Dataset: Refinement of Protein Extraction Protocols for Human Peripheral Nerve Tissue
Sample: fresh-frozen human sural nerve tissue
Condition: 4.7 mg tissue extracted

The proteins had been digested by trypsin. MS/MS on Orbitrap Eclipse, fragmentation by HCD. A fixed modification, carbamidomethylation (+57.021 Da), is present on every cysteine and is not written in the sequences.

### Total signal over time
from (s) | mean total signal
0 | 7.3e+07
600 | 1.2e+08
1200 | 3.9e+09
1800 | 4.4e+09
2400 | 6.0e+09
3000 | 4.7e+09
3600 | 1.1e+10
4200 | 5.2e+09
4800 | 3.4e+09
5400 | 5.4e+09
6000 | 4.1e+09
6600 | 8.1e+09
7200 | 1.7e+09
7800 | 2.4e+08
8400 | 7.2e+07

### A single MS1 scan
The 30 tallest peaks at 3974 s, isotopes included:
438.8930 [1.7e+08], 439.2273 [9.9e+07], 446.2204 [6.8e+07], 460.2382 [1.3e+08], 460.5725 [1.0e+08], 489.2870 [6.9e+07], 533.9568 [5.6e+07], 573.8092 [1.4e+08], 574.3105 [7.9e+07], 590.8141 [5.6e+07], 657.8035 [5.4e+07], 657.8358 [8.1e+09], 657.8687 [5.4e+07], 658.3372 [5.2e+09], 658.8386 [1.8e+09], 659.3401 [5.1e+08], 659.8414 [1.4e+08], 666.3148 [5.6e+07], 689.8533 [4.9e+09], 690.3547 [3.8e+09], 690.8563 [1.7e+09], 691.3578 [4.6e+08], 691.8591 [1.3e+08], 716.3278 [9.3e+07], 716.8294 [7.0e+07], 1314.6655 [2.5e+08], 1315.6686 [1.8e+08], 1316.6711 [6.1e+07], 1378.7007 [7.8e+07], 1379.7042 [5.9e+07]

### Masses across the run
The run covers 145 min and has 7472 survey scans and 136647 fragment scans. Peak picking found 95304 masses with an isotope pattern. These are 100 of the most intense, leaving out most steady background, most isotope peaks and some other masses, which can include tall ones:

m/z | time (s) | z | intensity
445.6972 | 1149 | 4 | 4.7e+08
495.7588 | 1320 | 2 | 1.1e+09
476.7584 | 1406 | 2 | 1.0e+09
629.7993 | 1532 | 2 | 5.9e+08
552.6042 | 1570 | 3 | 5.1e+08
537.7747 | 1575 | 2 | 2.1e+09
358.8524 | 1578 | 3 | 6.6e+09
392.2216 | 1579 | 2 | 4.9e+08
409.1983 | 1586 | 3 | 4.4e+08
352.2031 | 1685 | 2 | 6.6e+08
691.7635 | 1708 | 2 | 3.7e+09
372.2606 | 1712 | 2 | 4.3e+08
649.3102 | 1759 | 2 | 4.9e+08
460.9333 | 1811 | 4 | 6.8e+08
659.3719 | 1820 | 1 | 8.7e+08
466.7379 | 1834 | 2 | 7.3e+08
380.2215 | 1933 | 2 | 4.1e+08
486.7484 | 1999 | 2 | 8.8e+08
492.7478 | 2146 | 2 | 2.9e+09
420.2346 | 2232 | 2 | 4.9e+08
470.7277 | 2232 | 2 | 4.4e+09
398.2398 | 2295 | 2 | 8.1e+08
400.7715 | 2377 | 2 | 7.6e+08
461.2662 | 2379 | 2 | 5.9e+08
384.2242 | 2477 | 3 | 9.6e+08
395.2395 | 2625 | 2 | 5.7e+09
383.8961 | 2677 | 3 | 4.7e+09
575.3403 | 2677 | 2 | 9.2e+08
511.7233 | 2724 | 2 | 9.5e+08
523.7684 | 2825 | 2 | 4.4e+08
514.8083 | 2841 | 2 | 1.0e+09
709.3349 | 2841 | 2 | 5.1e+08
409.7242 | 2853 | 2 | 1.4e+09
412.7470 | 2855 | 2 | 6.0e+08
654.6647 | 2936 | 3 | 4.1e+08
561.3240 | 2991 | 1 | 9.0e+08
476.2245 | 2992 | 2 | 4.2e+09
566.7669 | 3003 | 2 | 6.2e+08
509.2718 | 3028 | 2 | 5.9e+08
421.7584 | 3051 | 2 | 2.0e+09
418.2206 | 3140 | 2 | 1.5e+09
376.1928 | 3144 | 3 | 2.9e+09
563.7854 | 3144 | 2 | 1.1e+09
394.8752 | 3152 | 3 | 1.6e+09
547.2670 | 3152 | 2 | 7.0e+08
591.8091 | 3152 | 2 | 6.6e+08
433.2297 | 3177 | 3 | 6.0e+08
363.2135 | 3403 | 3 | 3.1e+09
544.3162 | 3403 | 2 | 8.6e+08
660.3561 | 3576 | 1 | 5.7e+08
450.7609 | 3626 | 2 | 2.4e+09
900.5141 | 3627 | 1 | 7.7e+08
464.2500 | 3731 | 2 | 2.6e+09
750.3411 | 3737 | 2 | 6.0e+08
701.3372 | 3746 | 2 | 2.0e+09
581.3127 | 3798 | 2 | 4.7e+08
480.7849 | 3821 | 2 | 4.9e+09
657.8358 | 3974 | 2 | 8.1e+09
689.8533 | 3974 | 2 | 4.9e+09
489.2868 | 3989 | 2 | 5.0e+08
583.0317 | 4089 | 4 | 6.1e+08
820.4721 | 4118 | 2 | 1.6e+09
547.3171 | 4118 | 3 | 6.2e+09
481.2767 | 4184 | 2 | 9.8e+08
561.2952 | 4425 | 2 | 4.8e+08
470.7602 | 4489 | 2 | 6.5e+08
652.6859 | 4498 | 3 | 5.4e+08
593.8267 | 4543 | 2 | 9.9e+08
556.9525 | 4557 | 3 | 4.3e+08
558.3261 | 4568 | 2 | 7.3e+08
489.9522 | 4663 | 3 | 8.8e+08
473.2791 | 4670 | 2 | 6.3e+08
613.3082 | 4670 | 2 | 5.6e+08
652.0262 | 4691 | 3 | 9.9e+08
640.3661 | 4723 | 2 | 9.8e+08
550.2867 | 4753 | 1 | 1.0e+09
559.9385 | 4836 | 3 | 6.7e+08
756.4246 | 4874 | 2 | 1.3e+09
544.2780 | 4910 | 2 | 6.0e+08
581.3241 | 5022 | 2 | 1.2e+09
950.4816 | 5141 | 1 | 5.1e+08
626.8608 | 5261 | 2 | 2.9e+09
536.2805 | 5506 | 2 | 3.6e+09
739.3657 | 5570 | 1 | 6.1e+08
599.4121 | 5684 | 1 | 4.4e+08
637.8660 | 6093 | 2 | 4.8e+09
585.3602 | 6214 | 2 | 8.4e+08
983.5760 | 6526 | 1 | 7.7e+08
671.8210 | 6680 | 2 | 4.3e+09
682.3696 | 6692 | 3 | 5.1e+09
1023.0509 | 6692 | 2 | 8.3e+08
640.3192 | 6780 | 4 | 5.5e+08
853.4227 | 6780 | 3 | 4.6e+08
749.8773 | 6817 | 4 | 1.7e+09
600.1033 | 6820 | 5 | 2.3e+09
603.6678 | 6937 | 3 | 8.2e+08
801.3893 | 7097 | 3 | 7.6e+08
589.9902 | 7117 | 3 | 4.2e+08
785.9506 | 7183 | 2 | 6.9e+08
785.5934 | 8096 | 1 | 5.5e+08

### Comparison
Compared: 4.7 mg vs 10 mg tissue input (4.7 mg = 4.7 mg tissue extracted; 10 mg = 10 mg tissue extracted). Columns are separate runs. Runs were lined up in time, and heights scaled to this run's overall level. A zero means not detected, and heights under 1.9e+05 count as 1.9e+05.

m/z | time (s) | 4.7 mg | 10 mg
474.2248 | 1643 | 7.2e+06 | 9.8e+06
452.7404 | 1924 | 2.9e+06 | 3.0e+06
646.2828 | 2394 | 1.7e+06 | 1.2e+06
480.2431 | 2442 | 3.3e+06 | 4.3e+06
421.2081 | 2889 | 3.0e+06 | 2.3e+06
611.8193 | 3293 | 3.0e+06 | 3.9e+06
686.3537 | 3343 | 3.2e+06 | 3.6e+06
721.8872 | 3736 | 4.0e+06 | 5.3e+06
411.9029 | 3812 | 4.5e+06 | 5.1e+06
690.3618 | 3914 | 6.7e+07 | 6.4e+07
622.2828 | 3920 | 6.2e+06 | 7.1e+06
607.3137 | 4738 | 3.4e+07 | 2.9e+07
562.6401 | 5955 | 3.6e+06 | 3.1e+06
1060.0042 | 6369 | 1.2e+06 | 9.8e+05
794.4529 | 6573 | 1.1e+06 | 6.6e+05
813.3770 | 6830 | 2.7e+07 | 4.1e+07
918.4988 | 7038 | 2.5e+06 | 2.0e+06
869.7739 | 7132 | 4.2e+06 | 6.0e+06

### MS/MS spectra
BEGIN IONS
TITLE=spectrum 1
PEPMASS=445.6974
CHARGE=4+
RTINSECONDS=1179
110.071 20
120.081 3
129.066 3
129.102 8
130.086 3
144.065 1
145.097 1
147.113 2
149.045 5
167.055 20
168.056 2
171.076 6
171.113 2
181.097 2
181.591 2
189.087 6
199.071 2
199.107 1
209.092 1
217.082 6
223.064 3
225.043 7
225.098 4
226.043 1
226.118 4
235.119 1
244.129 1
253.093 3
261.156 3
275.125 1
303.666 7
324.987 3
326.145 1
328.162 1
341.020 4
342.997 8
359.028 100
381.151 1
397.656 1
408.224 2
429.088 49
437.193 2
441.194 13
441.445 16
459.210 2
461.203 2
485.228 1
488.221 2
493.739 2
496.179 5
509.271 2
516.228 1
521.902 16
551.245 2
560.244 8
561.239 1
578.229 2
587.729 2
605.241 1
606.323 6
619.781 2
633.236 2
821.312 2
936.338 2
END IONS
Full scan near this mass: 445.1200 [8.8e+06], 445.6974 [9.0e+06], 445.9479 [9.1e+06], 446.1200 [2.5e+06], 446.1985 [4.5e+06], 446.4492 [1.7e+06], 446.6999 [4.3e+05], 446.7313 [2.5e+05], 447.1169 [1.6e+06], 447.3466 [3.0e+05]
Rank 1: TDTSHHDQDHPTFNK, 99%
Peak annotations: 110.071: imm(H) | 120.081: imm(F) | 129.102: y1-H2O | 130.086: y1-NH3 | 147.113: y1 | 189.087: a2 | 199.071: b2-H2O | 217.082: b2 | 244.129: y2-NH3 | 261.156: y2 | 303.666: y5 2+ | 326.145: internal TSH | 381.151: internal HDQ | 397.656: b7 2+ | 408.224: y3 | 441.194: precursor-H2O 4+ | 441.445: precursor-NH3 4+ | 459.210: y11 3+ | 485.228: y8-NH3 2+ | 488.221: y12 3+ | 493.739: y8 2+ | 496.179: internal HDQD | 509.271: y4 | 521.902: y13 3+ | 560.244: y14 3+ | 587.729: b10 2+ | 606.323: y5 | 619.781: y10 2+

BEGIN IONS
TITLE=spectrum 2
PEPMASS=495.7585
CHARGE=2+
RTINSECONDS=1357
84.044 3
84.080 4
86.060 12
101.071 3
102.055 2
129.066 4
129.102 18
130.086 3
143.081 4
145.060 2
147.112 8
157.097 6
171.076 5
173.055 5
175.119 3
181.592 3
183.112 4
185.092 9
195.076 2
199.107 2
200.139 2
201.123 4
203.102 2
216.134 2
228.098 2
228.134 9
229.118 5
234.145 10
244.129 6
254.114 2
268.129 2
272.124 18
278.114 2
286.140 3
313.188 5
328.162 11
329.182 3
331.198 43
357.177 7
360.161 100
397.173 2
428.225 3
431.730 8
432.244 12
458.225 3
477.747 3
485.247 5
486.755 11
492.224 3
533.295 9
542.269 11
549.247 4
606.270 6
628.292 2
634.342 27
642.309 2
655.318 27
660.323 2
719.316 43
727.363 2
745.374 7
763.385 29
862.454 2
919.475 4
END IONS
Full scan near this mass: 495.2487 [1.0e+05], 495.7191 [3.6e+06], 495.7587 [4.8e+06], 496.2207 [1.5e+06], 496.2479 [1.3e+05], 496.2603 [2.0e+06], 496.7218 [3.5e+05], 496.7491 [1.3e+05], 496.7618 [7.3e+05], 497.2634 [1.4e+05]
Rank 1: AGVETTTPSK, 99%
Peak annotations: 84.044: imm(E-H2O) | 84.080: imm(K-NH3) | 101.071: a2 | 102.055: imm(E) | 129.066: b2 | 129.102: y1-H2O | 130.086: y1-NH3 | 147.112: y1 | 200.139: a3 | 216.134: y2-H2O | 228.134: b3 | 234.145: y2 | 268.129: internal GVE-H2O | 286.140: internal GVE | 313.188: y3-H2O | 329.182: a4 | 331.198: y3 | 357.177: b4 | 431.730: y8 2+ | 432.244: y4 | 458.225: b5 | 486.755: precursor-H2O 2+ | 533.295: y5 | 634.342: y6 | 642.309: b7-H2O | 660.323: b7 | 745.374: y7-H2O | 763.385: y7 | 862.454: y8 | 919.475: y9

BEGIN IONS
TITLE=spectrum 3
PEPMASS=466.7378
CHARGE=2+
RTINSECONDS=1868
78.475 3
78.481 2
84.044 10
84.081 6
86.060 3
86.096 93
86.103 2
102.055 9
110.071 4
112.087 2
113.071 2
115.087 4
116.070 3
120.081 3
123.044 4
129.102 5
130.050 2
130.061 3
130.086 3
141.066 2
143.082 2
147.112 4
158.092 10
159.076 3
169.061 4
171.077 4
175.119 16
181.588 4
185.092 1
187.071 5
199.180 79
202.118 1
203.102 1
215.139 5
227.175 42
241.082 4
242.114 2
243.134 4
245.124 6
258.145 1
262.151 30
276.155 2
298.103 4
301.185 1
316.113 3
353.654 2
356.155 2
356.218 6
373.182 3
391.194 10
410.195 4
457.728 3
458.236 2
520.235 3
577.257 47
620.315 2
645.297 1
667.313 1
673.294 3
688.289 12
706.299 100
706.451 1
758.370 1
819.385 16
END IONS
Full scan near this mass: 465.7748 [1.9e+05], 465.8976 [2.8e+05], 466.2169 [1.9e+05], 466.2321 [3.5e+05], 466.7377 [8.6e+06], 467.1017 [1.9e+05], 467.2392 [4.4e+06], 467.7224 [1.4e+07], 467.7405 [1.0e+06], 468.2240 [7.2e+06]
Rank 1: LLEGEESR, 99%
Peak annotations: 84.044: imm(E-H2O) | 86.096: imm(L/I) | 102.055: imm(E) | 112.087: imm(R-NH3) | 158.092: y1-NH3 | 159.076: internal EG-CO | 169.061: internal EG-H2O | 175.119: y1 | 187.071: internal EG | 199.180: a2 | 215.139: internal LE-CO | 227.175: b2 | 243.134: internal LE | 245.124: y2-NH3 | 262.151: y2 | 298.103: internal EGE-H2O | 316.113: internal EGE | 353.654: y6 2+ | 356.218: b3 | 373.182: y3-H2O | 391.194: y3 | 410.195: y7 2+ | 457.728: precursor-H2O 2+ | 520.235: y4 | 577.257: y5 | 688.289: y6-H2O | 706.299: y6 | 819.385: y7

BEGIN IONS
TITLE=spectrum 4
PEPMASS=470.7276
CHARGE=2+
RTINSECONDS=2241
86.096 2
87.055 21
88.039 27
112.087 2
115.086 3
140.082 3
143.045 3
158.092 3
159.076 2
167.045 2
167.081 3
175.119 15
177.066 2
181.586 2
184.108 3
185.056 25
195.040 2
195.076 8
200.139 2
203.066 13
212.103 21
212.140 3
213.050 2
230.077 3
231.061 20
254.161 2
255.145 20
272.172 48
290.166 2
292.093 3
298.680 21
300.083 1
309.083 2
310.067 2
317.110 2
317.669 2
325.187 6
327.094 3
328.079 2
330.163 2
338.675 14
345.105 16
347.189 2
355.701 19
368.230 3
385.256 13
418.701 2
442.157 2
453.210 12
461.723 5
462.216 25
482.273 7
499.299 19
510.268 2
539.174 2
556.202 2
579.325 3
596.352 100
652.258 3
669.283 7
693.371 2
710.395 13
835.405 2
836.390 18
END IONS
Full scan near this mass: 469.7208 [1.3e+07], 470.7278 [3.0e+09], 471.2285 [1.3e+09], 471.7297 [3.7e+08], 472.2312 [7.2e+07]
Rank 1: DDNPNLPR, 99%
Peak annotations: 86.096: imm(L/I) | 87.055: imm(N) | 88.039: a1 | 112.087: imm(R-NH3) | 158.092: y1-NH3 | 175.119: y1 | 184.108: internal NP-CO | 203.066: a2 | 212.103: internal NP | 213.050: b2-H2O | 230.077: internal DN | 231.061: b2 | 254.161: y2-H2O | 255.145: y2-NH3 | 272.172: y2 | 290.166: y5-NH3 2+ | 298.680: y5 2+ | 317.110: a3 | 325.187: internal PNL | 327.094: b3-H2O | 328.079: b3-NH3 | 345.105: b3 | 347.189: y6-NH3 2+ | 355.701: y6 2+ | 368.230: y3-NH3 | 385.256: y3 | 442.157: b4 | 461.723: precursor-H2O 2+ | 462.216: precursor-NH3 2+ | 482.273: y4-NH3 | 499.299: y4 | 539.174: b5-NH3 | 556.202: b5 | 579.325: y5-NH3 | 596.352: y5 | 652.258: b6-NH3 | 669.283: b6 | 693.371: y6-NH3 | 710.395: y6

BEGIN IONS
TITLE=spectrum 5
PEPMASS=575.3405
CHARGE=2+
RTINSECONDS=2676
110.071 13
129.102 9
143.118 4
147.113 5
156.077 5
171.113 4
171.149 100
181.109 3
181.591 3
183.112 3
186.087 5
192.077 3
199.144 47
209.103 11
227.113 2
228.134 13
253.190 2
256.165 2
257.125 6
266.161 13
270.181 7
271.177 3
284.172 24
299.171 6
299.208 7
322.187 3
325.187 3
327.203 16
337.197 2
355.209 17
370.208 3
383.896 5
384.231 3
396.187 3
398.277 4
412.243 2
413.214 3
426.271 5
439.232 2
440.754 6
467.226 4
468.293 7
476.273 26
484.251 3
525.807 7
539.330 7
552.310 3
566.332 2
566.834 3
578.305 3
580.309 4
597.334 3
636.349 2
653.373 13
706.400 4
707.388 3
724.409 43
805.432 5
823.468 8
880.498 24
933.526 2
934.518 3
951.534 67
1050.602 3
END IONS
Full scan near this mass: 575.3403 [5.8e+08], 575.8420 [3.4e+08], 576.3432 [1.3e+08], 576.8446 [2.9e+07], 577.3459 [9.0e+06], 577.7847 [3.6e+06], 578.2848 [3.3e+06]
Rank 1: VVAGVANALAHK, 99%
Peak annotations: 110.071: imm(H) | 129.102: y1-H2O | 143.118: internal VA-CO | 147.113: y1 | 171.113: internal VA | 171.149: a2 | 181.109: internal AH-CO | 186.087: internal AN | 199.144: b2 | 209.103: internal AH | 228.134: internal VAG | 256.165: internal ALA | 257.125: internal ANA | 266.161: y2-H2O | 270.181: b3 | 284.172: y2 | 299.171: internal NAL | 299.208: a4 | 322.187: internal LAH | 327.203: b4 | 337.197: y3-H2O | 355.209: y3 | 370.208: internal ANAL | 398.277: a5 | 412.243: y8 2+ | 426.271: b5 | 440.754: y9 2+ | 468.293: y4 | 476.273: y10 2+ | 525.807: y11 2+ | 539.330: y5 | 566.332: precursor-H2O 2+ | 566.834: precursor-H2O 2+ M+1 | 636.349: y6-NH3 | 653.373: y6 | 707.388: y7-NH3 | 724.409: y7 | 880.498: y9 | 934.518: y10-NH3 | 951.534: y10 | 1050.602: y11

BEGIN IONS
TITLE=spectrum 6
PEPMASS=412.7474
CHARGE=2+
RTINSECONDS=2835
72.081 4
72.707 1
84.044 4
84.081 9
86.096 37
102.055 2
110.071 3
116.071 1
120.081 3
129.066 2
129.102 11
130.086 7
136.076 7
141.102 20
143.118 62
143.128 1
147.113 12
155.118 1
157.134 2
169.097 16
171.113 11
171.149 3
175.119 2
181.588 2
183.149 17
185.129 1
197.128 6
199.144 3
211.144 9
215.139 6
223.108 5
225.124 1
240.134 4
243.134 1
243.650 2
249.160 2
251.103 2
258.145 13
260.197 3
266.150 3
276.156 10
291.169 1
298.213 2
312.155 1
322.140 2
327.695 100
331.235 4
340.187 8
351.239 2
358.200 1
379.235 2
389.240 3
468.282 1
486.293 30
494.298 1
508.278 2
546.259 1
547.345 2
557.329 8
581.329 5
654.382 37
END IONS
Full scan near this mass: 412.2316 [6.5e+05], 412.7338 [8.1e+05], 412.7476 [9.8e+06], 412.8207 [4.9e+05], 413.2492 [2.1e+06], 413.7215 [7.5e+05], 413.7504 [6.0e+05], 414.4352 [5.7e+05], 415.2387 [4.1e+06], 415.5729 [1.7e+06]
Rank 1: GLPAPIEK, 99%
Peak annotations: 84.044: imm(E-H2O) | 84.081: imm(K-NH3) | 86.096: imm(L/I) | 102.055: imm(E) | 129.102: y1-H2O | 130.086: y1-NH3 | 141.102: internal PA-CO | 143.118: a2 | 147.113: y1 | 169.097: internal PA | 171.113: b2 | 183.149: internal LP-CO | 211.144: internal LP | 215.139: internal IE-CO | 225.124: internal IE-H2O | 243.134: internal IE | 243.650: y4 2+ | 258.145: y2-H2O | 266.150: internal PAP | 276.156: y2 | 327.695: y6 2+ | 340.187: internal PIE | 379.235: internal LPAP | 389.240: y3 | 468.282: y4-H2O | 486.293: y4 | 508.278: internal PAPIE | 557.329: y5 | 654.382: y6

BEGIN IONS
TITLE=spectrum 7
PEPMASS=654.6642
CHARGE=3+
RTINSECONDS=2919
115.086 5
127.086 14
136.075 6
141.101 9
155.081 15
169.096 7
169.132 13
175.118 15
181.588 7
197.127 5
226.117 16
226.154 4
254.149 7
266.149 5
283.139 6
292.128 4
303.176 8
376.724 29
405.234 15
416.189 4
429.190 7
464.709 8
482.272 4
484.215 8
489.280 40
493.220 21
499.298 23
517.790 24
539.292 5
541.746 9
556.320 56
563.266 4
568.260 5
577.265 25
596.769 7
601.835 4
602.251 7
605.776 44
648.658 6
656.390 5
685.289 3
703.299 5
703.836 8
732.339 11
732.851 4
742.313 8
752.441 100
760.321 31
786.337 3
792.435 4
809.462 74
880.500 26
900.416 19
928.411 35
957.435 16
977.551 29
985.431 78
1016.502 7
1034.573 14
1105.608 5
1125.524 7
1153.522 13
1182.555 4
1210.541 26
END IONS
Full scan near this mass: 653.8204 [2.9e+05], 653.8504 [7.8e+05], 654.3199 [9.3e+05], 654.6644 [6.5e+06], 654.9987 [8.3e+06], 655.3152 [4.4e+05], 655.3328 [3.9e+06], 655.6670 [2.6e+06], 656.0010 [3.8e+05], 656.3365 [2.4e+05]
Rank 1: SGDRGETGPAGPAGPVGPVGAR, 99%
Peak annotations: 127.086: internal GP-CO | 141.101: internal PA-CO | 155.081: internal GP | 169.096: internal PA | 169.132: internal PV-CO | 175.118: y1 | 197.127: internal PV | 226.117: internal GPA | 254.149: internal GPV | 283.139: internal GPAG | 303.176: y3 | 376.724: y8 2+ | 405.234: y9 2+ | 416.189: b4 | 429.190: b9 2+ | 464.709: b10 2+ | 482.272: y5-NH3 | 484.215: b11-H2O 2+ | 489.280: y11 2+ | 493.220: b11 2+ | 499.298: y5 | 517.790: y12 2+ | 539.292: y6-NH3 | 541.746: b12 2+ | 556.320: y6 | 568.260: b13-H2O 2+ | 577.265: b13 2+ | 596.769: b14-H2O 2+ | 601.835: y14 2+ | 602.251: b6 | 605.776: b14 2+ | 648.658: precursor-H2O 3+ | 685.289: b7-H2O | 703.299: b7 | 703.836: b16 2+ | 742.313: b8-H2O | 752.441: y8 | 760.321: b8 | 792.435: y9-NH3 | 809.462: y9 | 880.500: y10 | 900.416: a10 | 928.411: b10 | 957.435: a11 | 977.551: y11 | 985.431: b11 | 1034.573: y12 | 1105.608: y13 | 1125.524: a13 | 1153.522: b13 | 1182.555: a14 | 1210.541: b14

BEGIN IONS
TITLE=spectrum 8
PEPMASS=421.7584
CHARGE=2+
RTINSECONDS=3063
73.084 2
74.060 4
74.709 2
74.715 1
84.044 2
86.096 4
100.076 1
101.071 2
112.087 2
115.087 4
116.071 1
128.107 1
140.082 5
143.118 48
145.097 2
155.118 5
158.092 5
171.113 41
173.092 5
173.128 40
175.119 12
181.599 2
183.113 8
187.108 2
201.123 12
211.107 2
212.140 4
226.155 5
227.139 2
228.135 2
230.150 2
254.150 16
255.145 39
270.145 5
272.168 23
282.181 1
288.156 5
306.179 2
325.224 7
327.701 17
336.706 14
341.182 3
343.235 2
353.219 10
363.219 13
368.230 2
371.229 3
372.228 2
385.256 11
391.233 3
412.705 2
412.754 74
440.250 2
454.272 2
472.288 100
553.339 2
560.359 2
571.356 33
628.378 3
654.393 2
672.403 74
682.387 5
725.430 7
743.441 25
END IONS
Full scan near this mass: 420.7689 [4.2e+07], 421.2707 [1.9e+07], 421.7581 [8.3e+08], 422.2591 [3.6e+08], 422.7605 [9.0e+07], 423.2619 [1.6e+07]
Rank 1: VATVSLPR, 99%
Peak annotations: 74.060: imm(T) | 86.096: imm(L/I) | 112.087: imm(R-NH3) | 143.118: a2 | 145.097: internal AT-CO | 158.092: y1-NH3 | 171.113: b2 | 173.092: internal AT | 173.128: internal TV-CO | 175.119: y1 | 183.113: internal TV-H2O | 187.108: internal VS | 201.123: internal TV | 228.135: y4-NH3 2+ | 254.150: b3-H2O | 255.145: y2-NH3 | 270.145: internal TVS-H2O | 272.168: y2 | 288.156: internal TVS | 327.701: y6-H2O 2+ | 336.706: y6 2+ | 343.235: a4 | 353.219: b4-H2O | 363.219: y7-H2O 2+ | 368.230: y3-NH3 | 371.229: b4 | 372.228: y7 2+ | 385.256: y3 | 412.754: precursor-H2O 2+ | 440.250: b5-H2O | 454.272: y4-H2O | 472.288: y4 | 553.339: b6-H2O | 654.393: y6-H2O | 672.403: y6 | 725.430: y7-H2O | 743.441: y7

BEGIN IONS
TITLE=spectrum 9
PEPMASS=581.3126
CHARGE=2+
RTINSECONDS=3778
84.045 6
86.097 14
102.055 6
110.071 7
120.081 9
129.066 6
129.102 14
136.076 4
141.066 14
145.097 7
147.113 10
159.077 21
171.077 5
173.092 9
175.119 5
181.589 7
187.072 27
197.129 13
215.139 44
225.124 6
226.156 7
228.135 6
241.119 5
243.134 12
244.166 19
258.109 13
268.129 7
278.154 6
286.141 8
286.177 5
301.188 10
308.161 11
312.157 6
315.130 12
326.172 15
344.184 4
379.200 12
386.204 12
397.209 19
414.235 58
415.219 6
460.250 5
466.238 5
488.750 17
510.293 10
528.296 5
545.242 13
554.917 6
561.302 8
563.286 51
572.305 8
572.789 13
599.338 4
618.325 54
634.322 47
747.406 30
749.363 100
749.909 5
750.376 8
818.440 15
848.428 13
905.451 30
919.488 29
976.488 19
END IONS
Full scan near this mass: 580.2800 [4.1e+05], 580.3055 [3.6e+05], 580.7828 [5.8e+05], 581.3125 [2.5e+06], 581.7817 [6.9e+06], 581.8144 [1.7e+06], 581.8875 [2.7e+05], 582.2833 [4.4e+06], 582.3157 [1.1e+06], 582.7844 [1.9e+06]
Rank 1: EITALAPSTMK, 99%
Peak annotations: 84.045: imm(E-H2O) | 86.097: imm(L/I) | 102.055: a1 | 129.102: y1-H2O | 147.113: y1 | 215.139: a2 | 225.124: b2-H2O | 243.134: b2 | 268.129: internal PST-H2O | 278.154: y2 | 286.141: internal PST | 286.177: internal ITA | 326.172: b3-H2O | 344.184: b3 | 379.200: y3 | 397.209: b4-H2O | 415.219: b4 | 460.250: y9 2+ | 466.238: y4 | 510.293: b5-H2O | 528.296: b5 | 563.286: y5 | 572.305: precursor-H2O 2+ | 572.789: precursor-NH3 2+ | 599.338: b6 | 634.322: y6 | 747.406: y7 | 818.440: y8 | 919.488: y9

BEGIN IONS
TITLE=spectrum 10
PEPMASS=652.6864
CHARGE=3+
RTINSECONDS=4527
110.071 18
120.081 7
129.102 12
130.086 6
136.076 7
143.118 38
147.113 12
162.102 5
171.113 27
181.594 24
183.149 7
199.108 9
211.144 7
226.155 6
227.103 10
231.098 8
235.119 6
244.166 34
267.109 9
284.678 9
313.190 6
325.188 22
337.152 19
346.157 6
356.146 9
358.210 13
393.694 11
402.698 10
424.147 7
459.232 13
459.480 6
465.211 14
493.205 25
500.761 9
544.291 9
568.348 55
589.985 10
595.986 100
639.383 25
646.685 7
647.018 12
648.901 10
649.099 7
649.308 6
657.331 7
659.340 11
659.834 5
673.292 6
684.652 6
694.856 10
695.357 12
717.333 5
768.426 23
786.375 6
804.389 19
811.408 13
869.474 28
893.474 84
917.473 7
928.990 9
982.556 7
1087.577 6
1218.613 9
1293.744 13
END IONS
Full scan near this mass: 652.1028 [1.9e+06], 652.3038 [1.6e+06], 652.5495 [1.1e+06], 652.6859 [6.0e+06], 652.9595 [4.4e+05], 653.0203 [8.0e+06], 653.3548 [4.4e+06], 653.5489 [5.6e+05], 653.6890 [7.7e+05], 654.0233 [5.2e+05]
Rank 1: VAPEEHPTLLTEAPLNPK, 99%
Peak annotations: 110.071: imm(H) | 129.102: y1-H2O | 130.086: y1-NH3 | 143.118: a2 | 147.113: y1 | 171.113: b2 | 183.149: internal PL-CO | 199.108: internal PT | 211.144: internal PL | 226.155: y2-H2O | 227.103: internal PE | 231.098: internal TE | 235.119: internal HP | 244.166: y2 | 267.109: internal EH | 284.678: y5 2+ | 325.188: internal PLN | 356.146: internal PEE | 358.210: y3 | 465.211: internal EHPT | 493.205: internal PEEH | 544.291: b10 2+ | 568.348: y5 | 595.986: y16 3+ | 639.383: y6 | 646.685: precursor-H2O 3+ | 647.018: precursor-H2O 3+ M+1 | 659.340: b12 2+ | 694.856: b13 2+ | 695.357: b13 2+ M+1 | 768.426: y7 | 869.474: y8 | 893.474: y16 2+ | 928.990: y17 2+ | 982.556: y9 | 1087.577: b10 | 1293.744: y12

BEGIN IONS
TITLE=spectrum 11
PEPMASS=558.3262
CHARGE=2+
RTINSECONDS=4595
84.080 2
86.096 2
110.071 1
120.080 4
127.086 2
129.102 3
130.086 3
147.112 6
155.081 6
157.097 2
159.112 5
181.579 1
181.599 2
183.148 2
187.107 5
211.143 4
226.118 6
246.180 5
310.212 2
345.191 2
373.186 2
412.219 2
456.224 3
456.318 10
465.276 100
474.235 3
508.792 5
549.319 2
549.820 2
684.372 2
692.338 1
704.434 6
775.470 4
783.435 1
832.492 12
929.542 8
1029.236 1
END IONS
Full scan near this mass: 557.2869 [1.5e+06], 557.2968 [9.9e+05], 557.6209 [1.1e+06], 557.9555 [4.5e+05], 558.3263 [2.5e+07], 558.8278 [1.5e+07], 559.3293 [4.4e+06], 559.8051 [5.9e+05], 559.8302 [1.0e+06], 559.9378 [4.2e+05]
Rank 1: VSPGAFTPLVK, 99%
Peak annotations: 84.080: imm(K-NH3) | 86.096: imm(L/I) | 120.080: imm(F) | 127.086: internal PG-CO | 129.102: y1-H2O | 130.086: y1-NH3 | 147.112: y1 | 155.081: internal PG | 159.112: a2 | 183.148: internal PL-CO | 187.107: b2 | 211.143: internal PL | 226.118: internal PGA | 246.180: y2 | 310.212: internal PLV | 373.186: internal PGAF | 412.219: b5 | 456.318: y4 | 465.276: y9 2+ | 474.235: internal PGAFT | 508.792: y10 2+ | 549.319: precursor-H2O 2+ | 549.820: precursor-H2O 2+ M+1 | 704.434: y6 | 775.470: y7 | 832.492: y8 | 929.542: y9

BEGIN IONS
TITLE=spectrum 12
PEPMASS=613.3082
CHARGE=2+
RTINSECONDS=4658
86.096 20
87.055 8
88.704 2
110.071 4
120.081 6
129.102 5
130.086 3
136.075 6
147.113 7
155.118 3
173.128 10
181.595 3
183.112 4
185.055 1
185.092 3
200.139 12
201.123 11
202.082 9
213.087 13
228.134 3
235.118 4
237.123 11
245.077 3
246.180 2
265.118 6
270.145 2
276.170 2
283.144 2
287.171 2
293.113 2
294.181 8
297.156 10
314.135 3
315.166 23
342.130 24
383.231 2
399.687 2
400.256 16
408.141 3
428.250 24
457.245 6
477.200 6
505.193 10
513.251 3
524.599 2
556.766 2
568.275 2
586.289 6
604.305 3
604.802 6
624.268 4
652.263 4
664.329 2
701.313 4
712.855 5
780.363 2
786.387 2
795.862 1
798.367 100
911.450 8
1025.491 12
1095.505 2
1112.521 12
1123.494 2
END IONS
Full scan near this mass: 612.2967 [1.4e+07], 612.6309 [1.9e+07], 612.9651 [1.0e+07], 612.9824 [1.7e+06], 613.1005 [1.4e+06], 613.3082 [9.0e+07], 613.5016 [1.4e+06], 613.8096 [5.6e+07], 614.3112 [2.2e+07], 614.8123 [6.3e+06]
Rank 1: ISNIPDEYFK, 99%
Peak annotations: 86.096: imm(L/I) | 87.055: imm(N) | 120.081: imm(F) | 129.102: y1-H2O | 130.086: y1-NH3 | 136.075: imm(Y) | 147.113: y1 | 173.128: a2 | 183.112: b2-H2O | 185.092: internal PD-CO | 200.139: internal NI-CO | 201.123: b2 | 202.082: internal SN | 213.087: internal PD | 228.134: internal NI | 245.077: internal DE | 265.118: internal EY-CO | 276.170: y2-H2O | 287.171: a3 | 293.113: internal EY | 294.181: y2 | 297.156: b3-H2O | 315.166: b3 | 342.130: internal PDE | 399.687: y6 2+ | 400.256: a4 | 408.141: internal DEY | 428.250: b4 | 457.245: y3 | 505.193: internal PDEY | 513.251: y8 2+ | 556.766: y9 2+ | 568.275: y4-H2O | 586.289: y4 | 604.305: precursor-H2O 2+ | 652.263: internal PDEYF | 701.313: y5 | 780.363: y6-H2O | 798.367: y6 | 911.450: y7 | 1025.491: y8 | 1095.505: y9-NH3 | 1112.521: y9

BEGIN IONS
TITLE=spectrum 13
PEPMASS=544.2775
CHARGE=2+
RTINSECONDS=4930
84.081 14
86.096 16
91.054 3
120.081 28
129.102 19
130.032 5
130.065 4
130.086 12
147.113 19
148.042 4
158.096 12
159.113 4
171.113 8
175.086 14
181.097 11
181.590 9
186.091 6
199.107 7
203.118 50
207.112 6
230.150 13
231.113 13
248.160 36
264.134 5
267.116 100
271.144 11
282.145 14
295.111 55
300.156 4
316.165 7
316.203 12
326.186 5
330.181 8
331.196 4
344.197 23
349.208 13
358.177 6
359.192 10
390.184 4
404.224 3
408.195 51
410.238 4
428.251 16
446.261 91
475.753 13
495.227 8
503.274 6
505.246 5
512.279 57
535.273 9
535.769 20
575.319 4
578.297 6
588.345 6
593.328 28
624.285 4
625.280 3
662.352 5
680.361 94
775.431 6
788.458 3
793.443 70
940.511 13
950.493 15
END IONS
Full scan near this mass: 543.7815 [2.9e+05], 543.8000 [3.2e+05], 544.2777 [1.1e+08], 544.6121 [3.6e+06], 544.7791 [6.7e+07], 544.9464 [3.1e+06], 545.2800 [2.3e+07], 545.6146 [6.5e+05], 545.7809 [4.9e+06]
Rank 1: M[+15.9949]FLSFPTTK, 99%
Peak annotations: 84.081: imm(K-NH3) | 86.096: imm(L/I) | 120.081: imm(F) | 129.102: y1-H2O | 130.086: y1-NH3 | 147.113: y1 | 171.113: internal PT-CO | 181.097: internal PT-H2O | 199.107: internal PT | 230.150: y2-H2O | 231.113: b2-CH4SO | 248.160: y2 | 267.116: a2 | 282.145: internal PTT-H2O | 295.111: b2 | 300.156: internal PTT | 331.196: y3-H2O | 344.197: b3-CH4SO | 349.208: y3 | 390.184: b3-H2O | 408.195: b3 | 428.251: y4-H2O | 446.261: y4 | 495.227: b4 | 512.279: precursor-CH4SO 2+ | 535.273: precursor-H2O 2+ | 535.769: precursor-NH3 2+ | 575.319: y5-H2O | 578.297: b5-CH4SO | 593.328: y5 | 624.285: b5-H2O | 662.352: y6-H2O | 680.361: y6 | 775.431: y7-H2O | 793.443: y7 | 940.511: y8

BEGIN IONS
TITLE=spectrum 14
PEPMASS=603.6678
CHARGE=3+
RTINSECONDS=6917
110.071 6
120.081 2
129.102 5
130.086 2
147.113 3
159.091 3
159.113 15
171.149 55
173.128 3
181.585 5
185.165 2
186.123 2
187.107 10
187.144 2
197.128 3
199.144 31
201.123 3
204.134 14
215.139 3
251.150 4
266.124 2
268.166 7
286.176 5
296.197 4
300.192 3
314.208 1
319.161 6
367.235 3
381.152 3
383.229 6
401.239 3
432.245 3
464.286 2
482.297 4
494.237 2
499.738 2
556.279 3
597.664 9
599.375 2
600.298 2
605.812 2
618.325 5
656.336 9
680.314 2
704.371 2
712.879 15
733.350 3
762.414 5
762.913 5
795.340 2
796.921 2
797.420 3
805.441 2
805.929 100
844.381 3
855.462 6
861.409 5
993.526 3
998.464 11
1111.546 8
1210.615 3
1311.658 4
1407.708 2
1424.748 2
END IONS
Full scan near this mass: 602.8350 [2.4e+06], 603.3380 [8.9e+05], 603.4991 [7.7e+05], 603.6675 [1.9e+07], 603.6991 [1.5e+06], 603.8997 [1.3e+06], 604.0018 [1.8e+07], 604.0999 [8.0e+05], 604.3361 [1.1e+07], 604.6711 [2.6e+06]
Rank 1: VVSVLTVLHQDWLN[+0.9840]GK, 99%
Peak annotations: 110.071: imm(H) | 129.102: y1-H2O | 130.086: y1-NH3 | 147.113: y1 | 159.091: imm(W) | 171.149: a2 | 173.128: internal TV-CO | 186.123: y2-H2O | 187.107: y2-NH3 | 187.144: internal LT-CO | 197.128: internal LT-H2O | 199.144: b2 | 201.123: internal TV | 204.134: y2 | 215.139: internal LT | 251.150: internal LH | 266.124: internal HQ | 268.166: b3-H2O | 286.176: b3 | 296.197: internal VLT-H2O | 300.192: internal SVL | 314.208: internal VLT | 319.161: y3 | 367.235: b4-H2O | 381.152: internal HQD | 401.239: internal SVLT | 432.245: y4 | 494.237: internal LHQD | 499.738: y8 2+ | 556.279: y9 2+ | 597.664: precursor-H2O 3+ | 599.375: b6 | 605.812: y10 2+ | 618.325: y5 | 656.336: y11 2+ | 704.371: y12-NH3 2+ | 712.879: y12 2+ | 733.350: y6 | 762.414: y13 2+ | 762.913: y13 2+ M+1 | 796.921: y14-H2O 2+ | 797.420: y14-NH3 2+ | 805.929: y14 2+ | 844.381: y7-NH3 | 855.462: y15 2+ | 861.409: y7 | 998.464: y8 | 1111.546: y9 | 1210.615: y10 | 1311.658: y11 | 1424.748: y12

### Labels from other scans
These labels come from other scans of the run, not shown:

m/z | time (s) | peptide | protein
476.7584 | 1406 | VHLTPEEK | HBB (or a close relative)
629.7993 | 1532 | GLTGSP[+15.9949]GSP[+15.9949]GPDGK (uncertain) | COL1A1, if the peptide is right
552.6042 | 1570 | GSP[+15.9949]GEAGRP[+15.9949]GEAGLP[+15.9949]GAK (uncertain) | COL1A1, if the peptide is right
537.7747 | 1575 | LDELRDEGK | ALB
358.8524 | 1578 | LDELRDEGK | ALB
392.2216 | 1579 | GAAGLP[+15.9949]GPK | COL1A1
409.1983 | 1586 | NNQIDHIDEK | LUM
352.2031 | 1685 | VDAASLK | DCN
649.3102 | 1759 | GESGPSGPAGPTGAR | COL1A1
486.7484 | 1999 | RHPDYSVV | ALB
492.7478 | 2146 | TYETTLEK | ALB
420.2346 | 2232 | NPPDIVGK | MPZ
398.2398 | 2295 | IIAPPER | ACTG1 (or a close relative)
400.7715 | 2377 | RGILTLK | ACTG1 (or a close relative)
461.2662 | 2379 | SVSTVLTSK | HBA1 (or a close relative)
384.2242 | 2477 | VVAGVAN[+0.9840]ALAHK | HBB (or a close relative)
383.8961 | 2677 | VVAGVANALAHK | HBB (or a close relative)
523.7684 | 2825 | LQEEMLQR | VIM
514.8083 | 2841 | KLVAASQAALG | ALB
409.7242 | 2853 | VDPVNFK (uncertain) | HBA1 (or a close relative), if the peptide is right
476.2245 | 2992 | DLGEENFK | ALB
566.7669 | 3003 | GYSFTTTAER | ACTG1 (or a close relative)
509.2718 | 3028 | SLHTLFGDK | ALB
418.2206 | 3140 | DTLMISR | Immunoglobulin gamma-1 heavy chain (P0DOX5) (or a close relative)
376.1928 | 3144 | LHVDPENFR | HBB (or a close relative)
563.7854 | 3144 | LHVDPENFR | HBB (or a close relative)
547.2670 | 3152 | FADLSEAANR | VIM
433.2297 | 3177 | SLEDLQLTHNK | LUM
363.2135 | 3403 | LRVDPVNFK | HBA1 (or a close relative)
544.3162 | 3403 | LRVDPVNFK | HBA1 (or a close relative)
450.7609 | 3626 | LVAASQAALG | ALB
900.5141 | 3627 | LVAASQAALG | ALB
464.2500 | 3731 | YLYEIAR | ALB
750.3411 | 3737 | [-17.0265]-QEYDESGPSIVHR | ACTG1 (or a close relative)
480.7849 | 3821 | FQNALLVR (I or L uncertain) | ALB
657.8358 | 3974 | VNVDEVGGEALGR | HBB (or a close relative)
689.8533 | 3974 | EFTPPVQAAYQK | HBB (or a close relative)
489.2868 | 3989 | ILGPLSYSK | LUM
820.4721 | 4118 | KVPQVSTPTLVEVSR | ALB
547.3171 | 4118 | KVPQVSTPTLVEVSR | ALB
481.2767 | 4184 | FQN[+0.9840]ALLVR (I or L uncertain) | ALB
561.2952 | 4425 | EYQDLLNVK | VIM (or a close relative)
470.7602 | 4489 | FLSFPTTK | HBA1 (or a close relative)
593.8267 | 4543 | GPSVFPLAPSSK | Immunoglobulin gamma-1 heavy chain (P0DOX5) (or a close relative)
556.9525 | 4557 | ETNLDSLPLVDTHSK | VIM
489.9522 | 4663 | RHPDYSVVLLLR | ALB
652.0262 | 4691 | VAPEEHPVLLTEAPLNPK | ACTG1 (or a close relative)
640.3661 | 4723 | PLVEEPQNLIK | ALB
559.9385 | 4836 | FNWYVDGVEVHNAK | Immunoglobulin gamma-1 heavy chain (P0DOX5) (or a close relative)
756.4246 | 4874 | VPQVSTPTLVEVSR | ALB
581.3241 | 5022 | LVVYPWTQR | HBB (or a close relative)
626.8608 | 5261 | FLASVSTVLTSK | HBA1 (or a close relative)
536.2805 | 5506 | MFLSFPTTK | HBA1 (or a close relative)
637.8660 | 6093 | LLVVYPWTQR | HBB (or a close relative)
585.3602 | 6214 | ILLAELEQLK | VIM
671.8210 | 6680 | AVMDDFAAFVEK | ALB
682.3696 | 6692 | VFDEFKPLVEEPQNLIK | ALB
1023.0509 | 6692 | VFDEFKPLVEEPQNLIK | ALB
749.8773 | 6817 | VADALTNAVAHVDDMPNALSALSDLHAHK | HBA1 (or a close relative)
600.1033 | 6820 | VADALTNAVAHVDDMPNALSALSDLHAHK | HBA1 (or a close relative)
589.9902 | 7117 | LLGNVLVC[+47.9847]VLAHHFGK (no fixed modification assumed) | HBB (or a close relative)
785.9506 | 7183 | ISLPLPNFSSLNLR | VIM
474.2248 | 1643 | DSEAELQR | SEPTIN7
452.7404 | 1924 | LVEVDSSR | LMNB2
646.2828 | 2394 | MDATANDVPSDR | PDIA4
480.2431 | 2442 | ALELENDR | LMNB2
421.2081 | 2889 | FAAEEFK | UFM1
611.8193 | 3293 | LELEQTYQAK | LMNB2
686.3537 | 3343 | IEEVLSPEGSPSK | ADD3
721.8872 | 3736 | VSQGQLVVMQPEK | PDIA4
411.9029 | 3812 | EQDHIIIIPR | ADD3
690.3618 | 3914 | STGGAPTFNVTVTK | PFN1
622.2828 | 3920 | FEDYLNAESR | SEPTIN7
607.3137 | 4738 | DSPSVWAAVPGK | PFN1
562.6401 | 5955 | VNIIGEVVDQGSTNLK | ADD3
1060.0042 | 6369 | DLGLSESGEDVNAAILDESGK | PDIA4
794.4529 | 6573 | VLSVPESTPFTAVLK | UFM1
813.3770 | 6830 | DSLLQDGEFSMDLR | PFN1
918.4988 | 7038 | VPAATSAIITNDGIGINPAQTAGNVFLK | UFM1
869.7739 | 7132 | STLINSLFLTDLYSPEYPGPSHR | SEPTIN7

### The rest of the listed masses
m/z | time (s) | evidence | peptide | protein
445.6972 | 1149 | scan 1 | TDTSHHDQDHPTFNK | SERPINA1
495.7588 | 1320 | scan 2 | AGVETTTPSK | IGLC2 (or a close relative)
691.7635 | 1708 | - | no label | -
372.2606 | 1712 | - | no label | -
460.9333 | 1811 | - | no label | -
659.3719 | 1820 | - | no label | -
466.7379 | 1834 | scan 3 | LLEGEESR | VIM (or a close relative)
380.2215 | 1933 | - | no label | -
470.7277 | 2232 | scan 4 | DDNPNLPR | ALB
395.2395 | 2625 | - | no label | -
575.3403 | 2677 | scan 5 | VVAGVANALAHK | HBB (or a close relative)
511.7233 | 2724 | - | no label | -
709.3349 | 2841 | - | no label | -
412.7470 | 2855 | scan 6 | GLPAPIEK | IGHG2 (or a close relative)
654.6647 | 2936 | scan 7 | SGDRGETGPAGPAGPVGPVGAR | COL1A1
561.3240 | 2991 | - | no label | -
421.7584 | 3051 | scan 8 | VATVSLPR | Trypsin (P00761) of Sus scrofa, a contaminant
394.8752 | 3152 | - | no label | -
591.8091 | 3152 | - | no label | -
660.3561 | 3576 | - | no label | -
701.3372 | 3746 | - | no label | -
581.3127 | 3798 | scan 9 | EITALAPSTMK | ACTG1 (or a close relative)
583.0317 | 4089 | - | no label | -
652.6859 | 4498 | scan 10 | VAPEEHPTLLTEAPLNPK | ACTA2 (or a close relative)
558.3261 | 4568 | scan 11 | VSPGAFTPLVK | DCN
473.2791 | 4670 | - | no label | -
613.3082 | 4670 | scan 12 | ISNIPDEYFK | LUM
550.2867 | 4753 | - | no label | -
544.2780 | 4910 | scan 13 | M[+15.9949]FLSFPTTK | HBA1 (or a close relative)
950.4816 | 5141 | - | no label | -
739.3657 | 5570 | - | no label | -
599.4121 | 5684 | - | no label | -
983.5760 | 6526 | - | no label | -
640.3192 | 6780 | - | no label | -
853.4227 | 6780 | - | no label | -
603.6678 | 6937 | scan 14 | VVSVLTVLHQDWLN[+0.9840]GK | Immunoglobulin gamma-1 heavy chain (P0DOX5) (or a close relative)
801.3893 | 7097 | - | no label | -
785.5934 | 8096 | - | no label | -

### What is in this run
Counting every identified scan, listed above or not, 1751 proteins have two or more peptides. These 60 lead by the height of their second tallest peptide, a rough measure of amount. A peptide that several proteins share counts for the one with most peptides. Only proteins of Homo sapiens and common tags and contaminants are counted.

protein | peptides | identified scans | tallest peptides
Albumin (ALB, P02768) | 139 | 518 | 6.6e+09 6.2e+09 5.8e+09
Hemoglobin subunit beta (HBB, P68871) | 60 | 309 | 8.1e+09 4.9e+09 4.8e+09
Hemoglobin subunit alpha (HBA1, P69905) | 82 | 504 | 5.3e+09 3.6e+09 3.4e+09
Immunoglobulin gamma-1 heavy chain (P0DOX5) | 53 | 125 | 1.5e+09 1.1e+09 9.9e+08
Actin, cytoplasmic 2 (ACTG1, P63261) (or a close relative) | 70 | 273 | 1.4e+09 9.9e+08 8.1e+08
Vimentin (VIM, P08670) | 104 | 388 | 8.4e+08 7.3e+08 7.0e+08
Decorin (DCN, P07585) | 46 | 153 | 7.3e+08 6.6e+08 3.1e+08
Lumican (LUM, P51884) | 46 | 127 | 6.0e+08 5.6e+08 5.0e+08
Collagen alpha-1(I) chain (COL1A1, P02452) | 69 | 253 | 5.9e+08 5.1e+08 4.9e+08
Alpha-1-antitrypsin (SERPINA1, P01009) | 66 | 168 | 4.7e+08 4.0e+08 3.8e+08
Apolipoprotein A-I (APOA1, P02647) | 38 | 89 | 5.5e+08 3.6e+08 2.9e+08
Immunoglobulin heavy constant gamma 2 (IGHG2, P01859) | 16 | 88 | 6.0e+08 3.1e+08 2.1e+08
Collagen alpha-1(III) chain (COL3A1, P02461) | 49 | 195 | 3.8e+08 3.0e+08 2.5e+08
Immunoglobulin kappa light chain (P0DOX7) | 28 | 111 | 3.4e+08 2.9e+08 2.4e+08
Protease 1 (P15636, Achromobacter lyticus), a common contaminant | 34 | 86 | 2.9e+08 2.9e+08 1.2e+08
Collagen alpha-2(I) chain (COL1A2, P08123) | 48 | 123 | 3.8e+08 2.8e+08 2.3e+08
Mimecan (OGN, P20774) | 34 | 87 | 3.5e+08 2.8e+08 2.4e+08
Myelin protein P0 (MPZ, P25189) | 23 | 42 | 4.9e+08 2.7e+08 1.7e+08
Histone H3.3 (H3-3A, P84243) | 10 | 25 | 3.3e+08 2.6e+08 1.4e+08
Histone H2AX (H2AX, P16104) (or a close relative) | 19 | 31 | 3.9e+08 2.4e+08 2.2e+08
Immunoglobulin heavy constant alpha 1 (IGHA1, P01876) | 6 | 13 | 2.5e+08 2.3e+08 6.9e+07
Annexin A2 (ANXA2, P07355) | 42 | 107 | 2.9e+08 2.1e+08 2.0e+08
Tubulin alpha-1A chain (TUBA1A, Q71U36) (or a close relative) | 44 | 82 | 2.5e+08 2.1e+08 1.6e+08
Histone H2B type 1-D (H2BC5, P58876) (or a close relative) | 10 | 25 | 2.9e+08 2.1e+08 2.1e+08
Actin, aortic smooth muscle (ACTA2, P62736) (or a close relative) | 19 | 46 | 5.4e+08 2.0e+08 1.8e+08
Trypsin (P00761, Sus scrofa), a common contaminant | 15 | 51 | 2.0e+09 1.9e+08 1.7e+08
Collagen alpha-1(VI) chain (COL6A1, P12109) | 68 | 127 | 2.2e+08 1.8e+08 1.6e+08
Prolargin (PRELP, P51888) | 39 | 94 | 2.1e+08 1.7e+08 1.5e+08
Tubulin beta chain (TUBB, P07437) | 52 | 139 | 1.9e+08 1.6e+08 1.5e+08
Histone H4 (H4C1, P62805) | 13 | 31 | 2.9e+08 1.6e+08 1.6e+08
Apolipoprotein D (APOD, P05090) | 7 | 19 | 1.8e+08 1.6e+08 3.5e+07
Collagen alpha-3(VI) chain (COL6A3, P12111) | 222 | 405 | 1.6e+08 1.5e+08 1.4e+08
Tropomyosin alpha-4 chain (TPM4, P67936) | 18 | 28 | 4.0e+08 1.5e+08 1.2e+08
Alpha-2-macroglobulin (A2M, P01023) | 110 | 221 | 1.6e+08 1.4e+08 1.4e+08
Myelin P2 protein (PMP2, P02689) | 9 | 20 | 1.7e+08 1.4e+08 1.3e+08
Gelsolin (GSN, P06396) | 63 | 101 | 1.5e+08 1.3e+08 1.0e+08
Collagen alpha-2(VI) chain (COL6A2, P12110) | 43 | 101 | 2.0e+08 1.3e+08 1.2e+08
Carbonic anhydrase 1 (CA1, P00915) | 23 | 69 | 2.0e+08 1.3e+08 9.7e+07
Immunoglobulin lambda constant 2 (IGLC2, P0DOY2) (or a close relative) | 10 | 31 | 1.1e+09 1.3e+08 5.3e+07
Complement C3 (C3, P01024) | 120 | 237 | 1.4e+08 1.1e+08 8.3e+07
Asporin (ASPN, Q9BXN1) | 34 | 76 | 1.2e+08 1.1e+08 3.8e+07
Fibrinogen gamma chain (FGG, P02679) | 35 | 63 | 1.2e+08 1.1e+08 5.7e+07
Immunoglobulin heavy constant gamma 4 (IGHG4, P01861) | 9 | 35 | 3.1e+08 1.1e+08 4.2e+07
Neuroblast differentiation-associated protein AHNAK (AHNAK, Q09666) | 214 | 306 | 1.3e+08 1.0e+08 9.1e+07
Elongation factor 1-alpha 1 (EEF1A1, P68104) (or a close relative) | 25 | 48 | 1.7e+08 1.0e+08 6.5e+07
Serotransferrin (TF, P02787) | 34 | 79 | 1.3e+08 9.8e+07 8.8e+07
Immunoglobulin alpha-2 heavy chain (P0DOX2) | 18 | 24 | 1.7e+08 9.8e+07 2.5e+07
Apolipoprotein E (APOE, P02649) | 24 | 52 | 9.9e+07 9.3e+07 8.2e+07
Fibrinogen beta chain (FGB, P02675) | 31 | 64 | 1.1e+08 9.0e+07 8.1e+07
Transgelin (TAGLN, Q01995) | 24 | 59 | 9.1e+07 8.4e+07 7.2e+07
Peroxiredoxin-2 (PRDX2, P32119) | 13 | 22 | 1.1e+08 8.4e+07 7.8e+07
Apolipoprotein A-II (APOA2, P02652) | 6 | 8 | 1.0e+08 8.4e+07 2.0e+07
Calmodulin-1 (CALM1, P0DP23) | 10 | 19 | 8.3e+07 8.2e+07 3.2e+07
Immunoglobulin heavy constant mu (IGHM, P01871) | 18 | 49 | 1.2e+08 7.7e+07 6.7e+07
Fibrinogen alpha chain (FGA, P02671) | 37 | 100 | 1.4e+08 7.6e+07 6.9e+07
Galectin-1 (LGALS1, P09382) | 8 | 19 | 1.3e+08 7.6e+07 2.8e+07
Glyceraldehyde-3-phosphate dehydrogenase (GAPDH, P04406) | 36 | 82 | 1.2e+08 7.3e+07 7.2e+07
Prelamin-A/C (LMNA, P02545) | 47 | 79 | 7.4e+07 7.2e+07 7.1e+07
Alpha-2-HS-glycoprotein (AHSG, P02765) | 7 | 22 | 8.1e+07 7.2e+07 3.0e+07
14-3-3 protein epsilon (YWHAE, P62258) | 22 | 42 | 1.4e+08 7.0e+07 3.8e+07

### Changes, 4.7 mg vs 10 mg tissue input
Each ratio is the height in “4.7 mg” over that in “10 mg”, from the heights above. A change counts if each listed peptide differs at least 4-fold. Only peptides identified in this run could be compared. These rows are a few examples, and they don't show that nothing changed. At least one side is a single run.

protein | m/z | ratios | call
Ubiquitin-fold modifier 1 (UFM1, P61960) | 421.2081, 918.4988, 794.4529 | 1.3, 1.2, 1.7 | no clear change
Protein disulfide-isomerase A4 (PDIA4, P13667) | 721.8872, 646.2828, 1060.0042 | 0.75, 1.4, 1.2 | no clear change
Profilin-1 (PFN1, P07737) | 690.3618, 607.3137, 813.3770 | 1, 1.2, 0.66 | no clear change
Gamma-adducin (ADD3, Q9UEY8) | 411.9029, 562.6401, 686.3537 | 0.88, 1.2, 0.89 | no clear change
Lamin-B2 (LMNB2, Q03252) | 480.2431, 611.8193, 452.7404 | 0.77, 0.77, 0.97 | no clear change
Septin-7 (SEPTIN7, Q16181) | 474.2248, 622.2828, 869.7739 | 0.73, 0.87, 0.7 | no clear change